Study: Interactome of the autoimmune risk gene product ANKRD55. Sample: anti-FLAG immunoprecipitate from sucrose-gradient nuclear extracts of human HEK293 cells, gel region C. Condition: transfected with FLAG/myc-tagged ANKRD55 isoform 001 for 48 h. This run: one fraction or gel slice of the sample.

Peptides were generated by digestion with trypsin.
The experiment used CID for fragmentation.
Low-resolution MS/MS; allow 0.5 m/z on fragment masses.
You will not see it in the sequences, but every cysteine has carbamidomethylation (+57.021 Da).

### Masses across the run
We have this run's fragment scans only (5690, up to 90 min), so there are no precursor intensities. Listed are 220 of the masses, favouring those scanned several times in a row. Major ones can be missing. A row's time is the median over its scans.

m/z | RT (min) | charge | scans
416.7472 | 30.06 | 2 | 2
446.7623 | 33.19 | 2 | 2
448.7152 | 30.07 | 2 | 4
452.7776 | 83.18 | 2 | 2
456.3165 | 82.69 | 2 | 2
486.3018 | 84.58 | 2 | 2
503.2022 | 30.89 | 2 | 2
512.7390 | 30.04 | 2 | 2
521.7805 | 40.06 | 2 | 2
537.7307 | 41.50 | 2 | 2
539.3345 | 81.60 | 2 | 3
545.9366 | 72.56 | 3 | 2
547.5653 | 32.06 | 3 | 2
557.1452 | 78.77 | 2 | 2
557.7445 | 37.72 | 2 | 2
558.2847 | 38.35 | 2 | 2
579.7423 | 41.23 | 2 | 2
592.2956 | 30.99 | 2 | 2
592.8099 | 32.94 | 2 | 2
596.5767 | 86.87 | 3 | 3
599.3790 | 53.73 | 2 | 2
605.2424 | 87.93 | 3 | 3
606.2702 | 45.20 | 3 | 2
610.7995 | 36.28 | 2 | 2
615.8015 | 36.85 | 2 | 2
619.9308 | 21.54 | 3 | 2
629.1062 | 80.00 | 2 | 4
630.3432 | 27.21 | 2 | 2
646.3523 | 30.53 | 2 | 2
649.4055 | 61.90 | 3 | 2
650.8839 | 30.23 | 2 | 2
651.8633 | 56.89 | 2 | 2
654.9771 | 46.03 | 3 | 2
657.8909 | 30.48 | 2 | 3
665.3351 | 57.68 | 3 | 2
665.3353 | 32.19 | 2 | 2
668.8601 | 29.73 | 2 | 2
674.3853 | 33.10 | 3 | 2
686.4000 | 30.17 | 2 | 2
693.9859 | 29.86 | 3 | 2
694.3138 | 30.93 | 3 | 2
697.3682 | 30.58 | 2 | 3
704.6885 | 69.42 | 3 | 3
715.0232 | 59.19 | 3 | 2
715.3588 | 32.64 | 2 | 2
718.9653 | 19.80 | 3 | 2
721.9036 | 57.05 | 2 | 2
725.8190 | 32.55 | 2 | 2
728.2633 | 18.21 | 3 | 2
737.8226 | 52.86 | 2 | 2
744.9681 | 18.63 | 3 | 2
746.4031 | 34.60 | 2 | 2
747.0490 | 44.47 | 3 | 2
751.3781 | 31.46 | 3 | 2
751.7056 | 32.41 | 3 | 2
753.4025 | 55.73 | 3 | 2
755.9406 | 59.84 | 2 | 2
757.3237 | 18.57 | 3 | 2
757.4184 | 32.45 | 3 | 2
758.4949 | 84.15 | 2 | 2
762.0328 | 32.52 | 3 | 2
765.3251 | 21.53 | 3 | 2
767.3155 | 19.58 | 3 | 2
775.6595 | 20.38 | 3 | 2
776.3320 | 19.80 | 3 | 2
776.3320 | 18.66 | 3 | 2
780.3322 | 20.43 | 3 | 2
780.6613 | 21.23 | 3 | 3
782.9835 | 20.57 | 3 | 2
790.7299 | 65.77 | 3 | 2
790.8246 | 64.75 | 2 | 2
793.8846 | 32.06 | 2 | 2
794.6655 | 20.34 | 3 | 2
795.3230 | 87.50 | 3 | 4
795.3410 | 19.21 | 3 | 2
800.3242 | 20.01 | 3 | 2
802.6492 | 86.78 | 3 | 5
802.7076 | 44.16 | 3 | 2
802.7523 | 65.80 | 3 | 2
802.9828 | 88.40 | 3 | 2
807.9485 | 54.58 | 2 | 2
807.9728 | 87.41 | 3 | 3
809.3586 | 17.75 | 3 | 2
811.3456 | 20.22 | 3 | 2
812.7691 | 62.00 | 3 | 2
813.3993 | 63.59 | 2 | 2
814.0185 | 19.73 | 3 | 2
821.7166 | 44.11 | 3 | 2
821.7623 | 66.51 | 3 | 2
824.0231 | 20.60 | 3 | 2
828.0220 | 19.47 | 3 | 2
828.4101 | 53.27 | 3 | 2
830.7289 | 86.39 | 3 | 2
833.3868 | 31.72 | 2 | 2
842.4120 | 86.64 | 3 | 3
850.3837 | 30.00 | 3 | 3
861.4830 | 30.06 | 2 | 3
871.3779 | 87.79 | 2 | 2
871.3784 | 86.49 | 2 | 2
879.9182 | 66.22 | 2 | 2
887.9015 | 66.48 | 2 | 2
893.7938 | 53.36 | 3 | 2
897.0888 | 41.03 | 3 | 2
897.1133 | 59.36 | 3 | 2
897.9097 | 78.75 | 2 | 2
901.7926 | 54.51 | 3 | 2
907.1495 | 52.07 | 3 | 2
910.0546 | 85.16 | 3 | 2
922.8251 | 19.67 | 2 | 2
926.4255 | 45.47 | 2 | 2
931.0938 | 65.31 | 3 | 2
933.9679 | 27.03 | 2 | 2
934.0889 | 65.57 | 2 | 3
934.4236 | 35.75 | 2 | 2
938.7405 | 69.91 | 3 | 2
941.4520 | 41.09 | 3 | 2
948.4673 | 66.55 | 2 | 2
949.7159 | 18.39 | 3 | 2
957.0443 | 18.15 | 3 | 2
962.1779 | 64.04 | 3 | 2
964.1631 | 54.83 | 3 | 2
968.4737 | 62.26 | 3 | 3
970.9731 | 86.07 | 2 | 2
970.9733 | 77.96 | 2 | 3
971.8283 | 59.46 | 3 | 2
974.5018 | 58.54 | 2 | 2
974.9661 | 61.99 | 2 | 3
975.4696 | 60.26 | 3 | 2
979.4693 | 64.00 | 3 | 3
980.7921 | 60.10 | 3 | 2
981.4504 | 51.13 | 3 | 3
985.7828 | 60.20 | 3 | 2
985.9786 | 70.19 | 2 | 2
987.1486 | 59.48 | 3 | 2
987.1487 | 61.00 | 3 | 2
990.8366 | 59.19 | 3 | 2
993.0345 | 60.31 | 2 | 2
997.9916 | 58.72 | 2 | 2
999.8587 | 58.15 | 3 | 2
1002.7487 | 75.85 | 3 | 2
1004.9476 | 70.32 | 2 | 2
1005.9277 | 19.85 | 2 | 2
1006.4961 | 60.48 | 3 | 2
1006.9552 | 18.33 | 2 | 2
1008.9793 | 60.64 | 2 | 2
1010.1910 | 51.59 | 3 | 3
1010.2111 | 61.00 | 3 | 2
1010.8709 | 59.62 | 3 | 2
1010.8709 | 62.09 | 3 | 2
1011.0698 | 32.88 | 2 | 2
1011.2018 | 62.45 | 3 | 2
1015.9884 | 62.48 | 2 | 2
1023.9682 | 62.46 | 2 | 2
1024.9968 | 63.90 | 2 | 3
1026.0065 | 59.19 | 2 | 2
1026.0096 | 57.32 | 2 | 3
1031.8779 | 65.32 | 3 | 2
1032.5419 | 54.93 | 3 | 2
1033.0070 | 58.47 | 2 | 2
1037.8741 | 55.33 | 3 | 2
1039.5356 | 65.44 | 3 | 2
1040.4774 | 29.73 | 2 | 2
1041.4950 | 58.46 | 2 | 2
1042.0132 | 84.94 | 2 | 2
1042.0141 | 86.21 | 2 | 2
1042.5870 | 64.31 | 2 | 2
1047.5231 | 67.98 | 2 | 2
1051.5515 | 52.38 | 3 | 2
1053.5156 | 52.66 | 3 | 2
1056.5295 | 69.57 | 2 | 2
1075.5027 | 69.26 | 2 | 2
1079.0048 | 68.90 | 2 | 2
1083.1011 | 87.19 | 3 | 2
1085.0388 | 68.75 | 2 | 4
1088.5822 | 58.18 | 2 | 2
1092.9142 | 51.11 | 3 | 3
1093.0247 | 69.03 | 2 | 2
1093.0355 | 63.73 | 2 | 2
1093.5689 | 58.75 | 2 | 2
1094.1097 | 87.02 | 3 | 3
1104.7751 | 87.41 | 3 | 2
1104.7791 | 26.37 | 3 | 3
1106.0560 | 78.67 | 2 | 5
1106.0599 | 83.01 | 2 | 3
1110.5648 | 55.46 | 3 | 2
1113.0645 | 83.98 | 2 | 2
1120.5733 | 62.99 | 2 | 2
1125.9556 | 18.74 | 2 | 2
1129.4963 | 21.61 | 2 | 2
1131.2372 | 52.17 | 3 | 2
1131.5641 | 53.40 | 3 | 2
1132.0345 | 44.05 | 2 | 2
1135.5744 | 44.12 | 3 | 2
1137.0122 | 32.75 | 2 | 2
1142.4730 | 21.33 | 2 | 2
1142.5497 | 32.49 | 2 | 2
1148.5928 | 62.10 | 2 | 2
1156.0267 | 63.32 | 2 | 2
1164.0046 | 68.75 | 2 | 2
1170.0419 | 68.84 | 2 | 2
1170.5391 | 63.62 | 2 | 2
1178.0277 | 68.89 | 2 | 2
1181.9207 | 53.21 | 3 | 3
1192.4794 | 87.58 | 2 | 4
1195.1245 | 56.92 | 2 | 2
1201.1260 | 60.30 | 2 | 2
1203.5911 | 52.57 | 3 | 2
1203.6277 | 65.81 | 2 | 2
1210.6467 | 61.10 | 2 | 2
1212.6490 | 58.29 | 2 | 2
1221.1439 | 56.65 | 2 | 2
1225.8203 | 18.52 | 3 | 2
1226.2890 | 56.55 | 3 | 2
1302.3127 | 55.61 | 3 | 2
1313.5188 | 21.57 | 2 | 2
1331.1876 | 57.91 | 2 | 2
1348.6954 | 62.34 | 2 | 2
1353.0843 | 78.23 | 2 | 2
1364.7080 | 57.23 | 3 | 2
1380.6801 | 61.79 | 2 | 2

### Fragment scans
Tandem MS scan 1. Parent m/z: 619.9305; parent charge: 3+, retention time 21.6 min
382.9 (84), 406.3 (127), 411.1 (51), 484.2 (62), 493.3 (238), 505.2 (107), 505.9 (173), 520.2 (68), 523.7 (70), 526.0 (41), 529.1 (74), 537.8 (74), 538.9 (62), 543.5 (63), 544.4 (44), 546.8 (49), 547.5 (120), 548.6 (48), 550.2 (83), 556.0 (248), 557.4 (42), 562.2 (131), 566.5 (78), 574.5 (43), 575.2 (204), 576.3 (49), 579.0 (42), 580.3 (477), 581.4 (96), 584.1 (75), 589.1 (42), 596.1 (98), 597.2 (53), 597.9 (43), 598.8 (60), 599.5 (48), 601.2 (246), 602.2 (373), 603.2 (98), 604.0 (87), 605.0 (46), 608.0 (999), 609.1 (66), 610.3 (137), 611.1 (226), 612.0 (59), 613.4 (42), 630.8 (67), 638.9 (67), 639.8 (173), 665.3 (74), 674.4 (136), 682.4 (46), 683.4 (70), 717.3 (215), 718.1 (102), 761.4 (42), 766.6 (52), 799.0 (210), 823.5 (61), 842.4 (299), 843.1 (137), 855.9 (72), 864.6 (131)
Proposed peptide: SSSYGQHGSGSGWSSSSGR
P(correct): 99%
Protein: Hornerin (HRNR, Q86YZ3), a common contaminant
Peak labels: y4 = 406.3, y5 = 493.3, y6 = 580.3, y8 = 823.5, y15²⁺ = 717.3, y16²⁺ = 799.0, b6 = 610.3, b13²⁺ = 639.8, b14-H2O²⁺ = 674.4, y17³⁺ or y6-H2O = 562.2, y17²⁺ or b18²⁺ = 842.4, y6 M+1 = 581.4

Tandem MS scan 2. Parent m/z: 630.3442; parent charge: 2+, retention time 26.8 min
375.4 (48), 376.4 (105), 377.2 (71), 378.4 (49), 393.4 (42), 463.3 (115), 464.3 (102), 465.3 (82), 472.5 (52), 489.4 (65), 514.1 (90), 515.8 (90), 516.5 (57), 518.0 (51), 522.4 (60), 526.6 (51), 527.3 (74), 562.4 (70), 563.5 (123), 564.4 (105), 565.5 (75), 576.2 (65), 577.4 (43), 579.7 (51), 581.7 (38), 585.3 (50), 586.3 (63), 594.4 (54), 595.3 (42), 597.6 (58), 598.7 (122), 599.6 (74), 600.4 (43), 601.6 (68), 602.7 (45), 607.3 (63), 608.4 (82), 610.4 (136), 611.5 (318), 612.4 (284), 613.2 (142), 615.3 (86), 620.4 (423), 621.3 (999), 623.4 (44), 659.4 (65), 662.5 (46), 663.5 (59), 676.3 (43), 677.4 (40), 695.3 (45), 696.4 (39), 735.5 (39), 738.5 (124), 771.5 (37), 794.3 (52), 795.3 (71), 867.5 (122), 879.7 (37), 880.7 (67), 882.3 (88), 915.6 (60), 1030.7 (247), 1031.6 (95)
Proposed peptide: TKYEHELALR
P(correct): 99%
Protein: Keratin, type I cytoskeletal 16 (KRT16, P08779) (or a close relative), a common contaminant
Peak labels: y4 = 472.5, y6 = 738.5, y7 = 867.5, y8 = 1030.7, y8²⁺ = 515.8, b3 = 393.4, b4 = 522.4, b5 = 659.4, b3-NH3 = 376.4, p-H2O²⁺ = 621.3, y8 M+1 = 1031.6

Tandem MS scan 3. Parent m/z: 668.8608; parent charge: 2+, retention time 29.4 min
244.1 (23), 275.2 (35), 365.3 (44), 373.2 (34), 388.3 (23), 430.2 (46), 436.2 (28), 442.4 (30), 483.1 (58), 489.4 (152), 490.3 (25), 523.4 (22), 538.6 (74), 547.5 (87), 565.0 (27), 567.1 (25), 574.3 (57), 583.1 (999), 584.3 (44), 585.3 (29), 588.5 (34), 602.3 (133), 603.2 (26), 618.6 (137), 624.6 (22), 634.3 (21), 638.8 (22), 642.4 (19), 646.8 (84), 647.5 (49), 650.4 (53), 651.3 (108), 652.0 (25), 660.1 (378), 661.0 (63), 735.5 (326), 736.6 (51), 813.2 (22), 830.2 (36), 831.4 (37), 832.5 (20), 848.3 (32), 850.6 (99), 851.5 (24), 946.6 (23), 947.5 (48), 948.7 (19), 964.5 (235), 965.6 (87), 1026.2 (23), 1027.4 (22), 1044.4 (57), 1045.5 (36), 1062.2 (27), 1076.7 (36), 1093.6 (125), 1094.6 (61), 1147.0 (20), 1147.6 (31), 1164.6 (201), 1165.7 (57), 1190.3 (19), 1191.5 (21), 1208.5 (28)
Proposed peptide: TAAENDFVTLKK
P(correct): 99%
Protein: Keratin, type II cytoskeletal 2 epidermal (KRT2, P35908) (or a close relative), a common contaminant
Peak labels: y2 = 275.2, y3 = 388.3, y4 = 489.4, y5 = 588.5, y6 = 735.5, y7 = 850.6, y8 = 964.5, y9 = 1093.6, y9²⁺ = 547.5, y10 = 1164.6, y10²⁺ = 583.1, y11²⁺ = 618.6, b3 = 244.1, b4 = 373.2, b6 = 602.3, b8 = 848.3, y8-H2O = 946.6, y8-NH3 = 947.5, y9-NH3 = 1076.7, y10-NH3 = 1147.6, b6-H2O = 584.3, b8-NH3 = 831.4, p-H2O²⁺ = 660.1, y4 M+1 = 490.3, b6 M+1 = 603.2, y6 M+1 = 736.6, y7 M+1 = 851.5, y8 M+1 = 965.6, y9 M+1 = 1094.6, y10 M+1 = 1165.7

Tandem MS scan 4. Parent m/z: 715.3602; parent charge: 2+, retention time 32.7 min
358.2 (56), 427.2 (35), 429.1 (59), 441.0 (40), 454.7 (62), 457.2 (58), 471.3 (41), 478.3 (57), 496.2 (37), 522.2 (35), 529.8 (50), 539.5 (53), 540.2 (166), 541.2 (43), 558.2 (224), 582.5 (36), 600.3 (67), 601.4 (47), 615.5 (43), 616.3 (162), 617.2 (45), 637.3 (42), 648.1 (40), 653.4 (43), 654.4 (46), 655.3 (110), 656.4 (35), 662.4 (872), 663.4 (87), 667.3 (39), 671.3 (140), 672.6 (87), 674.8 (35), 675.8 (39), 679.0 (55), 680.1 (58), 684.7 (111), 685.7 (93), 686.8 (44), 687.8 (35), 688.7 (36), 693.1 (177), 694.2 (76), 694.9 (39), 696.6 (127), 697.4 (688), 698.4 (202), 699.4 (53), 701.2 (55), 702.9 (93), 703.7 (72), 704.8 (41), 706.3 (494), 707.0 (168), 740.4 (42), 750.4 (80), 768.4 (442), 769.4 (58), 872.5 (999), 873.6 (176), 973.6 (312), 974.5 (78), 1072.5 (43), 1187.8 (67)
Proposed peptide: IEDVTPIPSDSTR
P(correct): 99%
Protein: Small ribosomal subunit protein uS11 (RPS14, P62263)
Peak labels: y6 = 662.4, y8 = 872.5, y9 = 973.6, y10 = 1072.5, b3 = 358.2, b4 = 457.2, b5 = 558.2, b6 = 655.3, b7 = 768.4, b5-H2O = 540.2, b6-H2O = 637.3, b7-H2O = 750.4, a7 = 740.4, p-H2O²⁺ = 706.3, b5-H2O M+1 = 541.2, b6 M+1 = 656.4, y6 M+1 = 663.4, b7 M+1 = 769.4, y8 M+1 = 873.6, y9 M+1 = 974.5

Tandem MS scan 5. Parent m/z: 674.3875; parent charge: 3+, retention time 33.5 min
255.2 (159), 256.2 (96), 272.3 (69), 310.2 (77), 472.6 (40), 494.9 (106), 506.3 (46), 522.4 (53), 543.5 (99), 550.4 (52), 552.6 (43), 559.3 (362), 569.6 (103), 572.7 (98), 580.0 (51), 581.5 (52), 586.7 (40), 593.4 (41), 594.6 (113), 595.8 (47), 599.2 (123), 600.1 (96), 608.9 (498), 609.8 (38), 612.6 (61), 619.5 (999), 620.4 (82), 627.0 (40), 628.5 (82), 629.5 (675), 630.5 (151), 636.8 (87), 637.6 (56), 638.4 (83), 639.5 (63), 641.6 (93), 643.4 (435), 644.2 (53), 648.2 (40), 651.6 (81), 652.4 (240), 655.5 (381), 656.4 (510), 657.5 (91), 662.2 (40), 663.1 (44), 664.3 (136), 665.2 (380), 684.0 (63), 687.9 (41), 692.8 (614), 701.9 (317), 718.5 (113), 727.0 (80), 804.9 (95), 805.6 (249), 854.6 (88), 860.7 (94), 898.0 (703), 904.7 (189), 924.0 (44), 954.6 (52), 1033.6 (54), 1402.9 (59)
Proposed peptide: LLSVRPGHQEVSVPPHLR
P(correct): 99%
Protein: Ankyrin repeat domain-containing protein 55 (ANKRD55, Q3KP44)
Peak labels: y4 = 522.4, y5 = 619.5, y5²⁺ = 310.2, y6 = 718.5, y7 = 805.6, y8 = 904.7, y9 = 1033.6, y10²⁺ = 581.5, y13²⁺ = 727.0, y14²⁺ = 804.9, y15²⁺ = 854.6, y16²⁺ = 898.0, y16³⁺ = 599.2, y17²⁺ = 954.6, y17³⁺ = 636.8, b5 = 569.6, b8 = 860.7, b9²⁺ = 494.9, b10²⁺ = 559.3, b11²⁺ = 608.9, b12²⁺ = 652.4, b13 = 1402.9, b13²⁺ = 701.9, b17²⁺ = 924.0, b10-H2O²⁺ = 550.4, y5 M+1 = 620.4

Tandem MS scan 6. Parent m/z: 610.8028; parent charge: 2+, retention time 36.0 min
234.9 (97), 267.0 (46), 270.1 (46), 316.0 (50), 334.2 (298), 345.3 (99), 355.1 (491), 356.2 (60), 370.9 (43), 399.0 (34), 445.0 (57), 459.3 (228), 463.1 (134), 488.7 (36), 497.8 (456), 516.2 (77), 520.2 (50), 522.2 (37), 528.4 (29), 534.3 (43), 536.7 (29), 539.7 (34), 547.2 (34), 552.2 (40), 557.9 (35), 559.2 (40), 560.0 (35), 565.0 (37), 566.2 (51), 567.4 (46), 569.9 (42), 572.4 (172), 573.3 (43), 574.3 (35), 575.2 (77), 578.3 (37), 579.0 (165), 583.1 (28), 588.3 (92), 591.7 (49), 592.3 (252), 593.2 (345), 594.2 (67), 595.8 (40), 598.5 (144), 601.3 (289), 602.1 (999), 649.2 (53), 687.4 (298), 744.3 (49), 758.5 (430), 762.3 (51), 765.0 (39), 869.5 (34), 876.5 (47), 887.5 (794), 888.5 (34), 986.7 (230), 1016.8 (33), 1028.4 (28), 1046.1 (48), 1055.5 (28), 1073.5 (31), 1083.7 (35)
Proposed peptide: M(+15.99)SVEADINGLR
P(correct): 99%
Protein: Keratin, type I cytoskeletal 14 (KRT14, P02533) (or a close relative), a common contaminant
Peak labels: y3 = 345.3, y4 = 459.3, y5 = 572.4, y6 = 687.4, y7 = 758.5, y8 = 887.5, y9 = 986.7, b2 = 234.9, b3 = 334.2, b4 = 463.1, b5 = 534.3, b6 = 649.2, b7 = 762.3, b8 = 876.5, y2-H2O = 270.1, y8-H2O = 869.5, y10-H2O = 1055.5, b5-H2O = 516.2, b7-H2O = 744.3, p-H2O²⁺ = 602.1, y5 M+1 = 573.3, y8 M+1 = 888.5

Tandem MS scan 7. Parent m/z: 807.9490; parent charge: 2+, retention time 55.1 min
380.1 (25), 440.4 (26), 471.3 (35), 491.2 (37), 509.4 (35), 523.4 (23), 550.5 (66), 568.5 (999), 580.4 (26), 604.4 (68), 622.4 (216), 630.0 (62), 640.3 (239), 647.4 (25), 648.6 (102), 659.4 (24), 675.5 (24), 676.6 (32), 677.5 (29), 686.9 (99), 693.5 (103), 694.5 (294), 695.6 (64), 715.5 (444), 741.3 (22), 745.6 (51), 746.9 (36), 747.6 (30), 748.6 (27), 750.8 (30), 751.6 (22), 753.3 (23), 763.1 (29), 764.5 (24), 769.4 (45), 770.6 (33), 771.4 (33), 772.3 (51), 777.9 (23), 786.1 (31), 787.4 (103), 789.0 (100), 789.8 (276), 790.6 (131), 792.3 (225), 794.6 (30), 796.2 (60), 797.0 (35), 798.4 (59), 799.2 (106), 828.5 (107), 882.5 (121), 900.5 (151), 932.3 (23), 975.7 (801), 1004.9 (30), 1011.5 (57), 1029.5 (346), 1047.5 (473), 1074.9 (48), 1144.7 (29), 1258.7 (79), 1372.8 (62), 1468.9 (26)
Proposed peptide: LEGGPSVFIFPPNIK
P(correct): 99%
Peak labels: y4 = 471.3, y5 = 568.5, y6 = 715.5, y7 = 828.5, y8 = 975.7, y11 = 1258.7, y11²⁺ = 630.0, y13 = 1372.8, y13²⁺ = 686.9, b7 = 640.3, b8 = 787.4, b9 = 900.5, b10 = 1047.5, b14 = 1468.9, b7-H2O = 622.4, b8-H2O = 769.4, b9-H2O = 882.5, b10-H2O = 1029.5, p-H2O²⁺ = 799.2

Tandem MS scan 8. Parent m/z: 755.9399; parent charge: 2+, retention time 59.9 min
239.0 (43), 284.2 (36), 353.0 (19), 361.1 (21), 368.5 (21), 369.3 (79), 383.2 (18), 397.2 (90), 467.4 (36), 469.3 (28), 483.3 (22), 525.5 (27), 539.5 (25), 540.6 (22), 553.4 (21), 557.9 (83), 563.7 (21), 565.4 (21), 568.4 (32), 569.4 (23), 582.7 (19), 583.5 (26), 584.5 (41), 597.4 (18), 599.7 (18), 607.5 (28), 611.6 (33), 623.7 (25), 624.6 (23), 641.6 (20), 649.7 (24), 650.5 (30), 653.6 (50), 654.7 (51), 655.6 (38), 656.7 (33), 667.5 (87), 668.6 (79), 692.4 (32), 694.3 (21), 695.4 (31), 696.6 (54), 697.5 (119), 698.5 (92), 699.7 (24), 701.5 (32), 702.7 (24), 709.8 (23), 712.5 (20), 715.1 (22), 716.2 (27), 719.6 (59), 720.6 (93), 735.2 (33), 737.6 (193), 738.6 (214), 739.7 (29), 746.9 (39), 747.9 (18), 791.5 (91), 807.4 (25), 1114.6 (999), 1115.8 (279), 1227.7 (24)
Proposed peptide: LGLIPLISDDIVDK
P(correct): 99%
Protein: DNA-directed RNA polymerase II subunit RPB3 (POLR2C, P19387)
Peak labels: y3 = 361.1, y7 = 791.5, y10 = 1114.6, y10²⁺ = 557.9, y11 = 1227.7, b3 = 284.2, b4 = 397.2, b6 = 607.5, b7 = 720.6, b8 = 807.4, a4 = 369.3, p-H2O²⁺ = 746.9, y10 M+1 = 1115.8

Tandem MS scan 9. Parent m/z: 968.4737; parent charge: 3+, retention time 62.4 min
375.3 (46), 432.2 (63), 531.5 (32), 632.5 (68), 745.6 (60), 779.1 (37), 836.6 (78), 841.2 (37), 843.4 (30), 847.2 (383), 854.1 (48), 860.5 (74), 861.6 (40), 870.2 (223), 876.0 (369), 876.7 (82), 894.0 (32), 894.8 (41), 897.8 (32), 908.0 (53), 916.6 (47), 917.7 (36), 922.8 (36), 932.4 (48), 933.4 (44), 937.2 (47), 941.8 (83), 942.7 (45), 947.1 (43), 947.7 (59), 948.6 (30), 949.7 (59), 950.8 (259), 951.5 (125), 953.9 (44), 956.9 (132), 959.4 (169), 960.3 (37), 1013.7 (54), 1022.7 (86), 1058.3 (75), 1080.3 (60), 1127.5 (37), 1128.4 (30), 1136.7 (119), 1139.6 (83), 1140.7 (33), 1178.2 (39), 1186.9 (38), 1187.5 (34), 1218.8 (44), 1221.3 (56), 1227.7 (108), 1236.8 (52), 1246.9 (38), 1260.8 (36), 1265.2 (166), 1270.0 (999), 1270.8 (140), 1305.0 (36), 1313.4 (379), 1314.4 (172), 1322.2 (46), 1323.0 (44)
Proposed peptide: N(+0.98)YSPYYNTIDDLKDQIVDLTVGNNK
P(correct): 55%
Could also be: NYSPYYN(+0.98)TIDDLKDQIVDLTVGNNK (25%)
The peaks do not settle the modification site.
Protein: Keratin, type I cytoskeletal 9 (KRT9, P35527) (or a close relative), a common contaminant
Peak labels (best match): y3 = 375.3, y4 = 432.2, y5 = 531.5, y6 = 632.5, y7 = 745.6, y8 = 860.5, y9 = 959.4, y14²⁺ = 779.1, y15²⁺ = 836.6, y16²⁺ = 894.0, y17²⁺ = 950.8, y19²⁺ = 1058.3, y20²⁺ = 1139.6, y21²⁺ = 1221.3, y22²⁺ = 1270.0, y22³⁺ = 847.2, y23²⁺ = 1313.4, y23³⁺ = 876.0, b15²⁺ = 916.6, b17²⁺ = 1022.7, b18²⁺ = 1080.3, b19²⁺ = 1136.7, b21²⁺ = 1236.8, b22²⁺ = 1265.2, b23²⁺ = 1322.2, b21-H2O²⁺ = 1227.7, y23-H2O³⁺ or y23-NH3³⁺ = 870.2, y8 M+1 = 861.6, y9 M+1 = 960.3

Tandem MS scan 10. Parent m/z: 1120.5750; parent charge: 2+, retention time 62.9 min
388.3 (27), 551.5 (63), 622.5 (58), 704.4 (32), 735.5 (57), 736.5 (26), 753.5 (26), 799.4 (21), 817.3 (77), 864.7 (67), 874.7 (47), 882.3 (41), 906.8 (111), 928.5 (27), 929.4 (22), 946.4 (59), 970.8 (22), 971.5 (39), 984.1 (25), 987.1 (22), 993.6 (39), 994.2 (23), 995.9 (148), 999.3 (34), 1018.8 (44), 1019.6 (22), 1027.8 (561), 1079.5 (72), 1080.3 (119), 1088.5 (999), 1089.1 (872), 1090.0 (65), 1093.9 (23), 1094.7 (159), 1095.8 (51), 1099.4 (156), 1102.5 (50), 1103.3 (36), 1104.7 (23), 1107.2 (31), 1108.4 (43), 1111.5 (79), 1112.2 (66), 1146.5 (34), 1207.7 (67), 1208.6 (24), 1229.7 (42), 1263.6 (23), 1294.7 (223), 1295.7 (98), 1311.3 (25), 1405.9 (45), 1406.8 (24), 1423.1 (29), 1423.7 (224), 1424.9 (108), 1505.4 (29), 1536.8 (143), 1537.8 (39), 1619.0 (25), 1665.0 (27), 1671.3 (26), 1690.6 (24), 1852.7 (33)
Proposed peptide: ADLEM(+15.99)QIESLTEELAYLKK
P(correct): 99%
Protein: Keratin, type I cytoskeletal 10 (KRT10, P13645) (or a close relative), a common contaminant
Peak labels: y3 = 388.3, y4 = 551.5, y5 = 622.5, y6 = 735.5, y7 = 864.7, y8 = 993.6, y9 = 1094.7, y10 = 1207.7, y11 = 1294.7, y12 = 1423.7, y13 = 1536.8, y14 = 1665.0, y15²⁺ = 906.8, y17²⁺ = 1027.8, b6 = 704.4, b7 = 817.3, b8 = 946.4, b10 = 1146.5, b7-H2O = 799.4, b8-H2O = 928.5, b11-H2O = 1229.7, y6 M+1 = 736.5, y9 M+1 = 1095.8, y10 M+1 = 1208.6, y11 M+1 = 1295.7, y12 M+1 = 1424.9, y13 M+1 = 1537.8

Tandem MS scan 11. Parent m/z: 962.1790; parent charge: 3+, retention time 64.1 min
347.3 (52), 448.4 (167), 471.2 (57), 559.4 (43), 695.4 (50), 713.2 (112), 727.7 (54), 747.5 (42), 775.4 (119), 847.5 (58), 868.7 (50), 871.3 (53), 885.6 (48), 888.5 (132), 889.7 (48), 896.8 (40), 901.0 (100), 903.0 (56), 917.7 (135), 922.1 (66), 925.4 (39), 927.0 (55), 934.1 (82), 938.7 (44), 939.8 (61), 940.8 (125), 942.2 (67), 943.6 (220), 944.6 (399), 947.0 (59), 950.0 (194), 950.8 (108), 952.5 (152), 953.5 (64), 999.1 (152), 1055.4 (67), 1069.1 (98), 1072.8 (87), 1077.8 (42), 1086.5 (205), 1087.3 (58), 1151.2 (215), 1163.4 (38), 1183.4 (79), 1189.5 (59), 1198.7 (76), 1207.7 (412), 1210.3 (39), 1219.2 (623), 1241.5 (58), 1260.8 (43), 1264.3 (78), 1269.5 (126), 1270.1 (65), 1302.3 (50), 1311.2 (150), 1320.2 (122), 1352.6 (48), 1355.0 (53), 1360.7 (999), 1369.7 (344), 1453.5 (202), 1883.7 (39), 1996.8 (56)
Proposed peptide: DELILEGNDIELVSNSAALIQQATTVK
P(correct): 99%
Protein: Large ribosomal subunit protein uL6 (RPL9, P32969)
Peak labels: y3 = 347.3, y4 = 448.4, y7 = 775.4, y8 = 888.5, y10 = 1072.8, y18²⁺ = 943.6, y21²⁺ = 1086.5, y22²⁺ = 1151.2, y23²⁺ = 1207.7, y24²⁺ = 1264.3, b4 = 471.2, b6 = 713.2, b11 = 1241.5, b13 = 1453.5, b13²⁺ = 727.7, b18 = 1883.7, b19²⁺ = 999.1, b23²⁺ = 1219.2, b24²⁺ = 1269.5, b25²⁺ = 1320.2, b26²⁺ = 1369.7, y21-H2O²⁺ = 1077.8, y23-H2O²⁺ = 1198.7, b6-H2O = 695.4, b23-H2O²⁺ = 1210.3, b24-H2O²⁺ = 1260.8, b25-H2O²⁺ = 1311.2, b26-H2O²⁺ = 1360.7, y8 M+1 = 889.7

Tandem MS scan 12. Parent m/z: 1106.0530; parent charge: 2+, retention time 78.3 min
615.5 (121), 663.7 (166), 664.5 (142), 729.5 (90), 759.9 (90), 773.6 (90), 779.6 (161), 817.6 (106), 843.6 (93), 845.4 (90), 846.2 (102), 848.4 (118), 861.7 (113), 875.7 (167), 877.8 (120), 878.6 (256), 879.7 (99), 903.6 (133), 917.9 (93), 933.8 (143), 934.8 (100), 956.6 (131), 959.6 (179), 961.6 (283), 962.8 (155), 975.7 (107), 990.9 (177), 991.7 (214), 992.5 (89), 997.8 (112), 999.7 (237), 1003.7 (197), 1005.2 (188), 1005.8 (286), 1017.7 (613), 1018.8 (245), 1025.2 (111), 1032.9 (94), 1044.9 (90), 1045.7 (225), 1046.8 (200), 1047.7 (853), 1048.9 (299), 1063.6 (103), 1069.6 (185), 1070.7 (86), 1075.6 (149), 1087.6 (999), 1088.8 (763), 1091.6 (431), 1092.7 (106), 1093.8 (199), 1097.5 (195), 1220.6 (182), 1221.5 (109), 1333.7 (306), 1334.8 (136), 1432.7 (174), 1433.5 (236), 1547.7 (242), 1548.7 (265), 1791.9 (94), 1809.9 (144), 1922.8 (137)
Proposed peptide: LGEHNIDVLEGNEQFINAAK
P(correct): 99%
Protein: Trypsin (P00761, Sus scrofa), a common contaminant
Peak labels: y10 = 1091.6, y11 = 1220.6, y12 = 1333.7, y13 = 1432.7, y14 = 1547.7, y17²⁺ = 956.6, b7 = 779.6, b8 = 878.6, b9 = 991.7, b14 = 1548.7, b17 = 1922.8, y7-H2O = 773.6, b16-NH3 = 1791.9, b8 M+1 = 879.7, b9 M+1 = 992.5, y10 M+1 = 1092.7, y11 M+1 = 1221.5, y12 M+1 = 1334.8

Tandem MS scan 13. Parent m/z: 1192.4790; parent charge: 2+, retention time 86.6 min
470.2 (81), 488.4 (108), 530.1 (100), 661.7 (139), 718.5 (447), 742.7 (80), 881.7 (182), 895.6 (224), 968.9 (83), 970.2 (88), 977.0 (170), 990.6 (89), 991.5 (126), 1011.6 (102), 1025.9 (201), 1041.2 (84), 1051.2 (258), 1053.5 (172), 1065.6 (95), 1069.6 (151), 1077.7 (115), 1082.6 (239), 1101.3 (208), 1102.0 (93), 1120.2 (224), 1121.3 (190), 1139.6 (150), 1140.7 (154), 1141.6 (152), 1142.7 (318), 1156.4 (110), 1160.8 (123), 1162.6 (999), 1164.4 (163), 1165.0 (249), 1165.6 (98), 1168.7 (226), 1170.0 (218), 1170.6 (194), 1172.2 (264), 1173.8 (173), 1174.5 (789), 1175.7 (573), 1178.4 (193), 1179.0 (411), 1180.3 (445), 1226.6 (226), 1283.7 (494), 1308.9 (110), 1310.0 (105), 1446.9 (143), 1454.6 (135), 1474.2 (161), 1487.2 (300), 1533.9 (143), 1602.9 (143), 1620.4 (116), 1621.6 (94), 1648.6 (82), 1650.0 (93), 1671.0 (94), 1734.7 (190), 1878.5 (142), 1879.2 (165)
Proposed peptide: GGGGGGYGSGGSSYGSGGGSYGSGGGGGGGR
P(correct): 90%
Protein: Keratin, type II cytoskeletal 1 (KRT1, P04264) (or a close relative), a common contaminant
Peak labels: y10 = 718.5, y14 = 1082.6, y15 = 1139.6, y16 = 1226.6, y17 = 1283.7, y19 = 1533.9, y22 = 1734.7, y30²⁺ = 1164.4, y14-NH3 = 1065.6, y26-H2O²⁺ = 1041.2

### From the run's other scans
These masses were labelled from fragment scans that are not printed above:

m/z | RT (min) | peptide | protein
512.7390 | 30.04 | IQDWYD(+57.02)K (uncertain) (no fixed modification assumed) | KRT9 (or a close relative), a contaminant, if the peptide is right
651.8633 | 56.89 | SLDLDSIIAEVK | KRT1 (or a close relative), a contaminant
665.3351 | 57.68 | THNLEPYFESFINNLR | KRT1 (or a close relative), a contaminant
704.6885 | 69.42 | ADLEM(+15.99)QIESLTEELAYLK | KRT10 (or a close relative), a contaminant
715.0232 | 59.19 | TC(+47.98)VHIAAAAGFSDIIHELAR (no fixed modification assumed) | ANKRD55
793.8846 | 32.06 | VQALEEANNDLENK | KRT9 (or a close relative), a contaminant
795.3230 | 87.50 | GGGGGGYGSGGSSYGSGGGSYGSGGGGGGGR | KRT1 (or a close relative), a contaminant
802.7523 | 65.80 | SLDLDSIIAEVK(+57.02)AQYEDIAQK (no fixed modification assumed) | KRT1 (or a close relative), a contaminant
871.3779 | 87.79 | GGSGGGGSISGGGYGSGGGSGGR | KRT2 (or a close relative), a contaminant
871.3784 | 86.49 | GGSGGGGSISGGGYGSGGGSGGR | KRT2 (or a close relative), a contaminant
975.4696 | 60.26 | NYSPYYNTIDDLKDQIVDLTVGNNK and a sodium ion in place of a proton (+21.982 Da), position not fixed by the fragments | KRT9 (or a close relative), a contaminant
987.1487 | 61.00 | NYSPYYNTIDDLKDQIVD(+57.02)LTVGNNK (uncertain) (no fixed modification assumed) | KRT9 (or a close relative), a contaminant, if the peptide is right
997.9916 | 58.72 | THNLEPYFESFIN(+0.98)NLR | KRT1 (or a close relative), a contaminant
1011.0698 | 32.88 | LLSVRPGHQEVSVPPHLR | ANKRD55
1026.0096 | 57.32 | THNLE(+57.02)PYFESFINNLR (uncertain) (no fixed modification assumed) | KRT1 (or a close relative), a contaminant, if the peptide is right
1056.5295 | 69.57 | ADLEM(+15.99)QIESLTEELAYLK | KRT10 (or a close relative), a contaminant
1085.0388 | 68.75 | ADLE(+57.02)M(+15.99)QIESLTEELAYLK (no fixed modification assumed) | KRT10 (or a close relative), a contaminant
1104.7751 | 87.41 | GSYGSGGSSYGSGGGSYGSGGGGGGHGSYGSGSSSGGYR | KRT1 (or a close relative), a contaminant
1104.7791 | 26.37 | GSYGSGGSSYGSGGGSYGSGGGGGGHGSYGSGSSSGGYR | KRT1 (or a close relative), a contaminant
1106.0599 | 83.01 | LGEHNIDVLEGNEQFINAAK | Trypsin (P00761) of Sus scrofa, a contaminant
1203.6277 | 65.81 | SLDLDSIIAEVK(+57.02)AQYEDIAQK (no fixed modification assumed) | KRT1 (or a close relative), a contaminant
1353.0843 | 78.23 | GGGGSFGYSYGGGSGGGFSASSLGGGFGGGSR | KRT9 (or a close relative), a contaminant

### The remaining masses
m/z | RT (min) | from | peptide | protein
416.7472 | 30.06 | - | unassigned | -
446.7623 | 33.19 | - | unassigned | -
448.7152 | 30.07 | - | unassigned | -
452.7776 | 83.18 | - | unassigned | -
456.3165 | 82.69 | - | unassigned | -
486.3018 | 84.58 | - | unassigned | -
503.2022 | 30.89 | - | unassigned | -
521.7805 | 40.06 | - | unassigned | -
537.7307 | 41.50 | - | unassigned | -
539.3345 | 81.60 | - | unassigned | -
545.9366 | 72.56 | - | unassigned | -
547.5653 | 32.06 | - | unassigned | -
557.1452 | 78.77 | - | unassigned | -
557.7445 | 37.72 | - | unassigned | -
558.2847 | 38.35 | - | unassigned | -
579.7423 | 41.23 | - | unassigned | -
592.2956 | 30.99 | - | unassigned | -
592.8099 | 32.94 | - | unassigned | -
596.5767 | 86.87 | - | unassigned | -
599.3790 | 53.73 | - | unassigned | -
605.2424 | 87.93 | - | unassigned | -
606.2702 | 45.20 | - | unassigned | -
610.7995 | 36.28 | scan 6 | M(+15.99)SVEADINGLR | KRT14 (or a close relative), a contaminant
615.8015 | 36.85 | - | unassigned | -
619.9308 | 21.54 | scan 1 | SSSYGQHGSGSGWSSSSGR | HRNR, a contaminant
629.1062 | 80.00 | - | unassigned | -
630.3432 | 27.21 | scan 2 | TKYEHELALR | KRT16 (or a close relative), a contaminant
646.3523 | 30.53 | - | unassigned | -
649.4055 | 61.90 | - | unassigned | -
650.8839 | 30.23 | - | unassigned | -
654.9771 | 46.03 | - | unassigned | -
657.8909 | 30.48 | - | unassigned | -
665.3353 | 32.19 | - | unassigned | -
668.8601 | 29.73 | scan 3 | TAAENDFVTLKK | KRT2 (or a close relative), a contaminant
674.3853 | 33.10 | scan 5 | LLSVRPGHQEVSVPPHLR | ANKRD55
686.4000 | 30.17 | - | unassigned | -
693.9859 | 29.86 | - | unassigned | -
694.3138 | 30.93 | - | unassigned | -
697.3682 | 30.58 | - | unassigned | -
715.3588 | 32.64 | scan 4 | IEDVTPIPSDSTR | RPS14
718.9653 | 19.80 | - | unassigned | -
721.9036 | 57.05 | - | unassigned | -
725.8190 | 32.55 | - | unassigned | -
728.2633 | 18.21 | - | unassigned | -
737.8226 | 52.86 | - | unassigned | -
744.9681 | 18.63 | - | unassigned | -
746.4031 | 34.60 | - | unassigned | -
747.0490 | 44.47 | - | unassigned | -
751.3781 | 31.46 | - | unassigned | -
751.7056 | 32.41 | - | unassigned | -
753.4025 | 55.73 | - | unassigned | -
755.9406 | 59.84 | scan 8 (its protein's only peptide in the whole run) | LGLIPLISDDIVDK | POLR2C (rests on one peptide)
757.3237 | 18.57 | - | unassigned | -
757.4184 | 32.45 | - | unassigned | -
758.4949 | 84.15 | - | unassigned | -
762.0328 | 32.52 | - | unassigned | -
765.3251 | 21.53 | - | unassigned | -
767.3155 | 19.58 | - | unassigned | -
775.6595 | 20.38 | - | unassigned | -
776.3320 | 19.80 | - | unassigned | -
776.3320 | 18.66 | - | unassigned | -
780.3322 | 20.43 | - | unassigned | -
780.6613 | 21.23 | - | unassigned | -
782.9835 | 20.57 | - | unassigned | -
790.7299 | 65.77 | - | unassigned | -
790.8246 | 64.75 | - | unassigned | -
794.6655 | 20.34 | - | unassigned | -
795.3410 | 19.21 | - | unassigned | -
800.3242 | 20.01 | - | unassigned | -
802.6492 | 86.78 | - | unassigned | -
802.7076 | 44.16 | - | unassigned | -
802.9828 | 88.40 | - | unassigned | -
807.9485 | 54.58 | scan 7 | LEGGPSVFIFPPNIK | -
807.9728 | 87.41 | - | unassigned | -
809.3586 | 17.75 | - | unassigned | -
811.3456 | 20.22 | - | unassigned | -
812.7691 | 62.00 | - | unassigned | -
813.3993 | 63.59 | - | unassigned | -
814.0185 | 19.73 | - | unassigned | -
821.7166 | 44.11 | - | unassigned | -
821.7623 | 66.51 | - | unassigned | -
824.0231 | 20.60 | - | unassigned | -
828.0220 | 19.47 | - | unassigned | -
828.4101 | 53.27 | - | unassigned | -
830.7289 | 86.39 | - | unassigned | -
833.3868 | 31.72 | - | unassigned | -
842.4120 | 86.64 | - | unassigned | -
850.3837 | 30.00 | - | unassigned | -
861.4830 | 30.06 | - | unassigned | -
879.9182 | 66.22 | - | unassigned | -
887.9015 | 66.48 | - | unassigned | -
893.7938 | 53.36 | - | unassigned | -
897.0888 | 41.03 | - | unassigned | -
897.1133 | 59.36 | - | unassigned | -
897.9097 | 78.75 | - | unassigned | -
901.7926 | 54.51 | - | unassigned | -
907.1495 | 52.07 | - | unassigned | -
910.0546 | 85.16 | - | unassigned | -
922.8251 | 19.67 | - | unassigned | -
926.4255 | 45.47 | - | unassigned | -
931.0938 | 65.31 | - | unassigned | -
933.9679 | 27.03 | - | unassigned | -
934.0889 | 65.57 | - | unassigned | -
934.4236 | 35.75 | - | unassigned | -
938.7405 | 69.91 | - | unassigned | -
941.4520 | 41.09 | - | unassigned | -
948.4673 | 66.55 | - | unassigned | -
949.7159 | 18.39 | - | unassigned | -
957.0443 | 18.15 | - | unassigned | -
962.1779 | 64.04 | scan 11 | DELILEGNDIELVSNSAALIQQATTVK | RPL9
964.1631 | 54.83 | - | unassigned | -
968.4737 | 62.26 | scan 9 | N(+0.98)YSPYYNTIDDLKDQIVDLTVGNNK (site uncertain) | KRT9 (or a close relative), a contaminant
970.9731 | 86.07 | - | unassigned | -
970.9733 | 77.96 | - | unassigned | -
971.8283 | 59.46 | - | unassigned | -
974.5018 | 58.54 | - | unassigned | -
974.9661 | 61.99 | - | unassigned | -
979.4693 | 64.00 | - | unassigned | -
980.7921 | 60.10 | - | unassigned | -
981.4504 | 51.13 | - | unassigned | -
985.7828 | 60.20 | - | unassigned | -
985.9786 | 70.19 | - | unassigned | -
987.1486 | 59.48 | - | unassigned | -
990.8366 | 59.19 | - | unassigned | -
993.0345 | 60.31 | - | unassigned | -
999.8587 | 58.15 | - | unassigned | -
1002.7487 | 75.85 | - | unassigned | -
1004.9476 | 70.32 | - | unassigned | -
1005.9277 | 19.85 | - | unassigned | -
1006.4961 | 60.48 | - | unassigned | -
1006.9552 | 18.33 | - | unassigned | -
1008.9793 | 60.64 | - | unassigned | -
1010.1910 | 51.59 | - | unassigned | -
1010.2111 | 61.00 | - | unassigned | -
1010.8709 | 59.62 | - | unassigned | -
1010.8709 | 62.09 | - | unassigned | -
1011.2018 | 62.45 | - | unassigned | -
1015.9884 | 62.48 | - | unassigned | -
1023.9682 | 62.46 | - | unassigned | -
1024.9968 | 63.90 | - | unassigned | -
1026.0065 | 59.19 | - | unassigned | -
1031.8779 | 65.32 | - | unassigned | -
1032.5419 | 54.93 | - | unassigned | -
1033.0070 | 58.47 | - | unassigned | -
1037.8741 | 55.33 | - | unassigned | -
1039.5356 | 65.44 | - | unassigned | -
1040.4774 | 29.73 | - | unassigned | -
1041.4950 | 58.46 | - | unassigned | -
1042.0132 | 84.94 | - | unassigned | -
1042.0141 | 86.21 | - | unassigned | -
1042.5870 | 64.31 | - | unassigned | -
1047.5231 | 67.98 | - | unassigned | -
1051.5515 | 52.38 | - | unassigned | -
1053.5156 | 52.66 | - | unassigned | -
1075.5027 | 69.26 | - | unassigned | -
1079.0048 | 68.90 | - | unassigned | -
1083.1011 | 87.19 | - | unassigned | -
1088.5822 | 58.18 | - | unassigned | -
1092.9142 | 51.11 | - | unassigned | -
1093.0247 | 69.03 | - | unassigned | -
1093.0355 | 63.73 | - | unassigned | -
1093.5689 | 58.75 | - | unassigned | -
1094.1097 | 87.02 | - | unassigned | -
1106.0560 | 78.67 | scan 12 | LGEHNIDVLEGNEQFINAAK | Trypsin (P00761) of Sus scrofa, a contaminant
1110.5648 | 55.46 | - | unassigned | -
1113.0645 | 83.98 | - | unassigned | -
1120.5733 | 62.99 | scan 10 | ADLEM(+15.99)QIESLTEELAYLKK | KRT10 (or a close relative), a contaminant
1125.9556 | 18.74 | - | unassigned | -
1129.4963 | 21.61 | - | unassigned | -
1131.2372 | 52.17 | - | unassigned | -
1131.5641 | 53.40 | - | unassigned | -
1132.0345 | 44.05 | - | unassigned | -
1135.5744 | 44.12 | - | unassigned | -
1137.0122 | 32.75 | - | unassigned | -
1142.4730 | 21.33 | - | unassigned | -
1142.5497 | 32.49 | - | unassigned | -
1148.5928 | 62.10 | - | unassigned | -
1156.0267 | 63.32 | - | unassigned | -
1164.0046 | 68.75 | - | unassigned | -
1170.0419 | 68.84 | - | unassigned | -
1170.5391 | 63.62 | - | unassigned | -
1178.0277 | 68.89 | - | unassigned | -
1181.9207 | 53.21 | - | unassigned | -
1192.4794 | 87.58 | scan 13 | GGGGGGYGSGGSSYGSGGGSYGSGGGGGGGR | KRT1 (or a close relative), a contaminant
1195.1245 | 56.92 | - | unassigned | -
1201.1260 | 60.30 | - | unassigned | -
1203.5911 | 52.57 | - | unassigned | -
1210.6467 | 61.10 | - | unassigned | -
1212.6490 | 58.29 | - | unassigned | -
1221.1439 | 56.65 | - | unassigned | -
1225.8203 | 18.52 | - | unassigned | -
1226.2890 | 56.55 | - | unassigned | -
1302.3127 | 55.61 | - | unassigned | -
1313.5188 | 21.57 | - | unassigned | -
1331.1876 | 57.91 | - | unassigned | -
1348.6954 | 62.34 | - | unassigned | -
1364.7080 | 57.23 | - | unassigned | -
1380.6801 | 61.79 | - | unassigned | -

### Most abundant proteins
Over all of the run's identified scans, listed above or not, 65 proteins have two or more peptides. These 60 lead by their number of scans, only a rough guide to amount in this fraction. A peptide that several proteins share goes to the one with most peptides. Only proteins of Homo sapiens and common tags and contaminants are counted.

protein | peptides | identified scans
Keratin, type II cytoskeletal 1 (KRT1, P04264), a common contaminant | 47 | 134
Keratin, type I cytoskeletal 9 (KRT9, P35527), a common contaminant | 47 | 106
Keratin, type I cytoskeletal 10 (KRT10, P13645), a common contaminant | 36 | 73
Trypsin (P00761, Sus scrofa), a common contaminant | 19 | 67
Keratin, type II cytoskeletal 2 epidermal (KRT2, P35908), a common contaminant | 34 | 59
Ankyrin repeat domain-containing protein 55 (ANKRD55, Q3KP44) | 23 | 41
Keratin, type II cytoskeletal 5 (KRT5, P13647), a common contaminant | 20 | 21
Keratin, type I cytoskeletal 14 (KRT14, P02533), a common contaminant | 17 | 19
Desmoplakin (DSP, P15924) | 15 | 15
Desmoglein-1 (DSG1, Q02413), a common contaminant | 8 | 10
Actin, cytoplasmic 2 (ACTG1, P63261) (or a close relative) | 8 | 9
Keratin, type I cytoskeletal 16 (KRT16, P08779), a common contaminant | 7 | 9
Keratin, type II cytoskeletal 6A (KRT6A, P02538), a common contaminant | 8 | 8
Serine/threonine-protein phosphatase PGAM5, mitochondrial (PGAM5, Q96HS1) | 6 | 8
ADP/ATP translocase 2 (SLC25A5, P05141) | 6 | 7
Filaggrin-2 (FLG2, Q5D862), a common contaminant | 6 | 7
Hornerin (HRNR, Q86YZ3), a common contaminant | 4 | 7
Keratin, type II cytoskeletal 78 (KRT78, Q8N1N4), a common contaminant | 6 | 6
Prohibitin-2 (PHB2, Q99623) | 6 | 6
Keratin, type II cytoskeletal 4 (KRT4, P19013), a common contaminant | 6 | 6
Junction plakoglobin (JUP, P14923) | 5 | 6
Protein-glutamine gamma-glutamyltransferase E (TGM3, Q08188) | 5 | 5
Annexin A2 (ANXA2, P07355) | 5 | 5
Small ribosomal subunit protein uS3 (RPS3, P23396) | 5 | 5
Tubulin beta-4B chain (TUBB4B, P68371) (or a close relative) | 4 | 4
Heat shock 70 kDa protein 1A (HSPA1A, P0DMV8) | 4 | 4
Keratin, type I cytoskeletal 13 (KRT13, P13646), a common contaminant | 3 | 4
Histone H2A type 1-A (H2AC1, Q96QV6) (or a close relative) | 3 | 3
RNA-binding protein 14 (RBM14, Q96PK6) | 3 | 3
Desmocollin-1 (DSC1, Q08554), a common contaminant | 3 | 3
Ubiquitin-ribosomal protein eL40 fusion protein (UBA52, P62987) (or a close relative) | 3 | 3
Heterogeneous nuclear ribonucleoprotein M (HNRNPM, P52272) | 3 | 3
Vimentin (VIM, P08670) | 3 | 3
Peroxiredoxin-2 (PRDX2, P32119) | 3 | 3
Small ribosomal subunit protein eS4, X isoform (RPS4X, P62701) | 3 | 3
Cystatin-A (CSTA, P01040) | 3 | 3
Arginase-1 (ARG1, P05089) | 3 | 3
Serpin B12 (SERPINB12, Q96P63) | 3 | 3
Albumin (ALB, P02769, Bos taurus), a common contaminant | 3 | 3
Histone H2B type 3-B (H2BC26, Q8N257) (or a close relative) | 2 | 2
Lamin-B1 (LMNB1, P20700) | 2 | 2
Plakophilin-1 (PKP1, Q13835) | 2 | 2
Large ribosomal subunit protein eL22 (RPL22, P35268) | 2 | 2
Suprabasin (SBSN, Q6UWP8) | 2 | 2
ATP-dependent RNA helicase DDX39A (DDX39A, O00148) (or a close relative) | 2 | 2
Heterogeneous nuclear ribonucleoprotein D-like (HNRNPDL, O14979) | 2 | 2
Large ribosomal subunit protein uL2 (RPL8, P62917) | 2 | 2
Tricarboxylate transport protein, mitochondrial (SLC25A1, P53007) | 2 | 2
Catalase (CAT, P04040) | 2 | 2
Elongation factor 1-alpha 1 (EEF1A1, P68104) (or a close relative) | 2 | 2
Heterogeneous nuclear ribonucleoprotein H3 (HNRNPH3, P31942) | 2 | 2
Keratin, type II cytoskeletal 6C (KRT6C, P48668) (or a close relative), a common contaminant | 2 | 2
Large ribosomal subunit protein uL6 (RPL9, P32969) | 2 | 2
Albumin (ALB, P02768) | 2 | 2
Serine/threonine-protein phosphatase PP1-beta catalytic subunit (PPP1CB, P62140) | 2 | 2
Very-long-chain (3R)-3-hydroxyacyl-CoA dehydratase 3 (HACD3, Q9P035) | 2 | 2
Small ribosomal subunit protein uS11 (RPS14, P62263) | 2 | 2
Heterogeneous nuclear ribonucleoprotein A1 (HNRNPA1, P09651) (or a close relative) | 2 | 2
Protein S100-A8 (S100A8, P05109) | 2 | 2
Protein S100-A9 (S100A9, P06702) | 2 | 2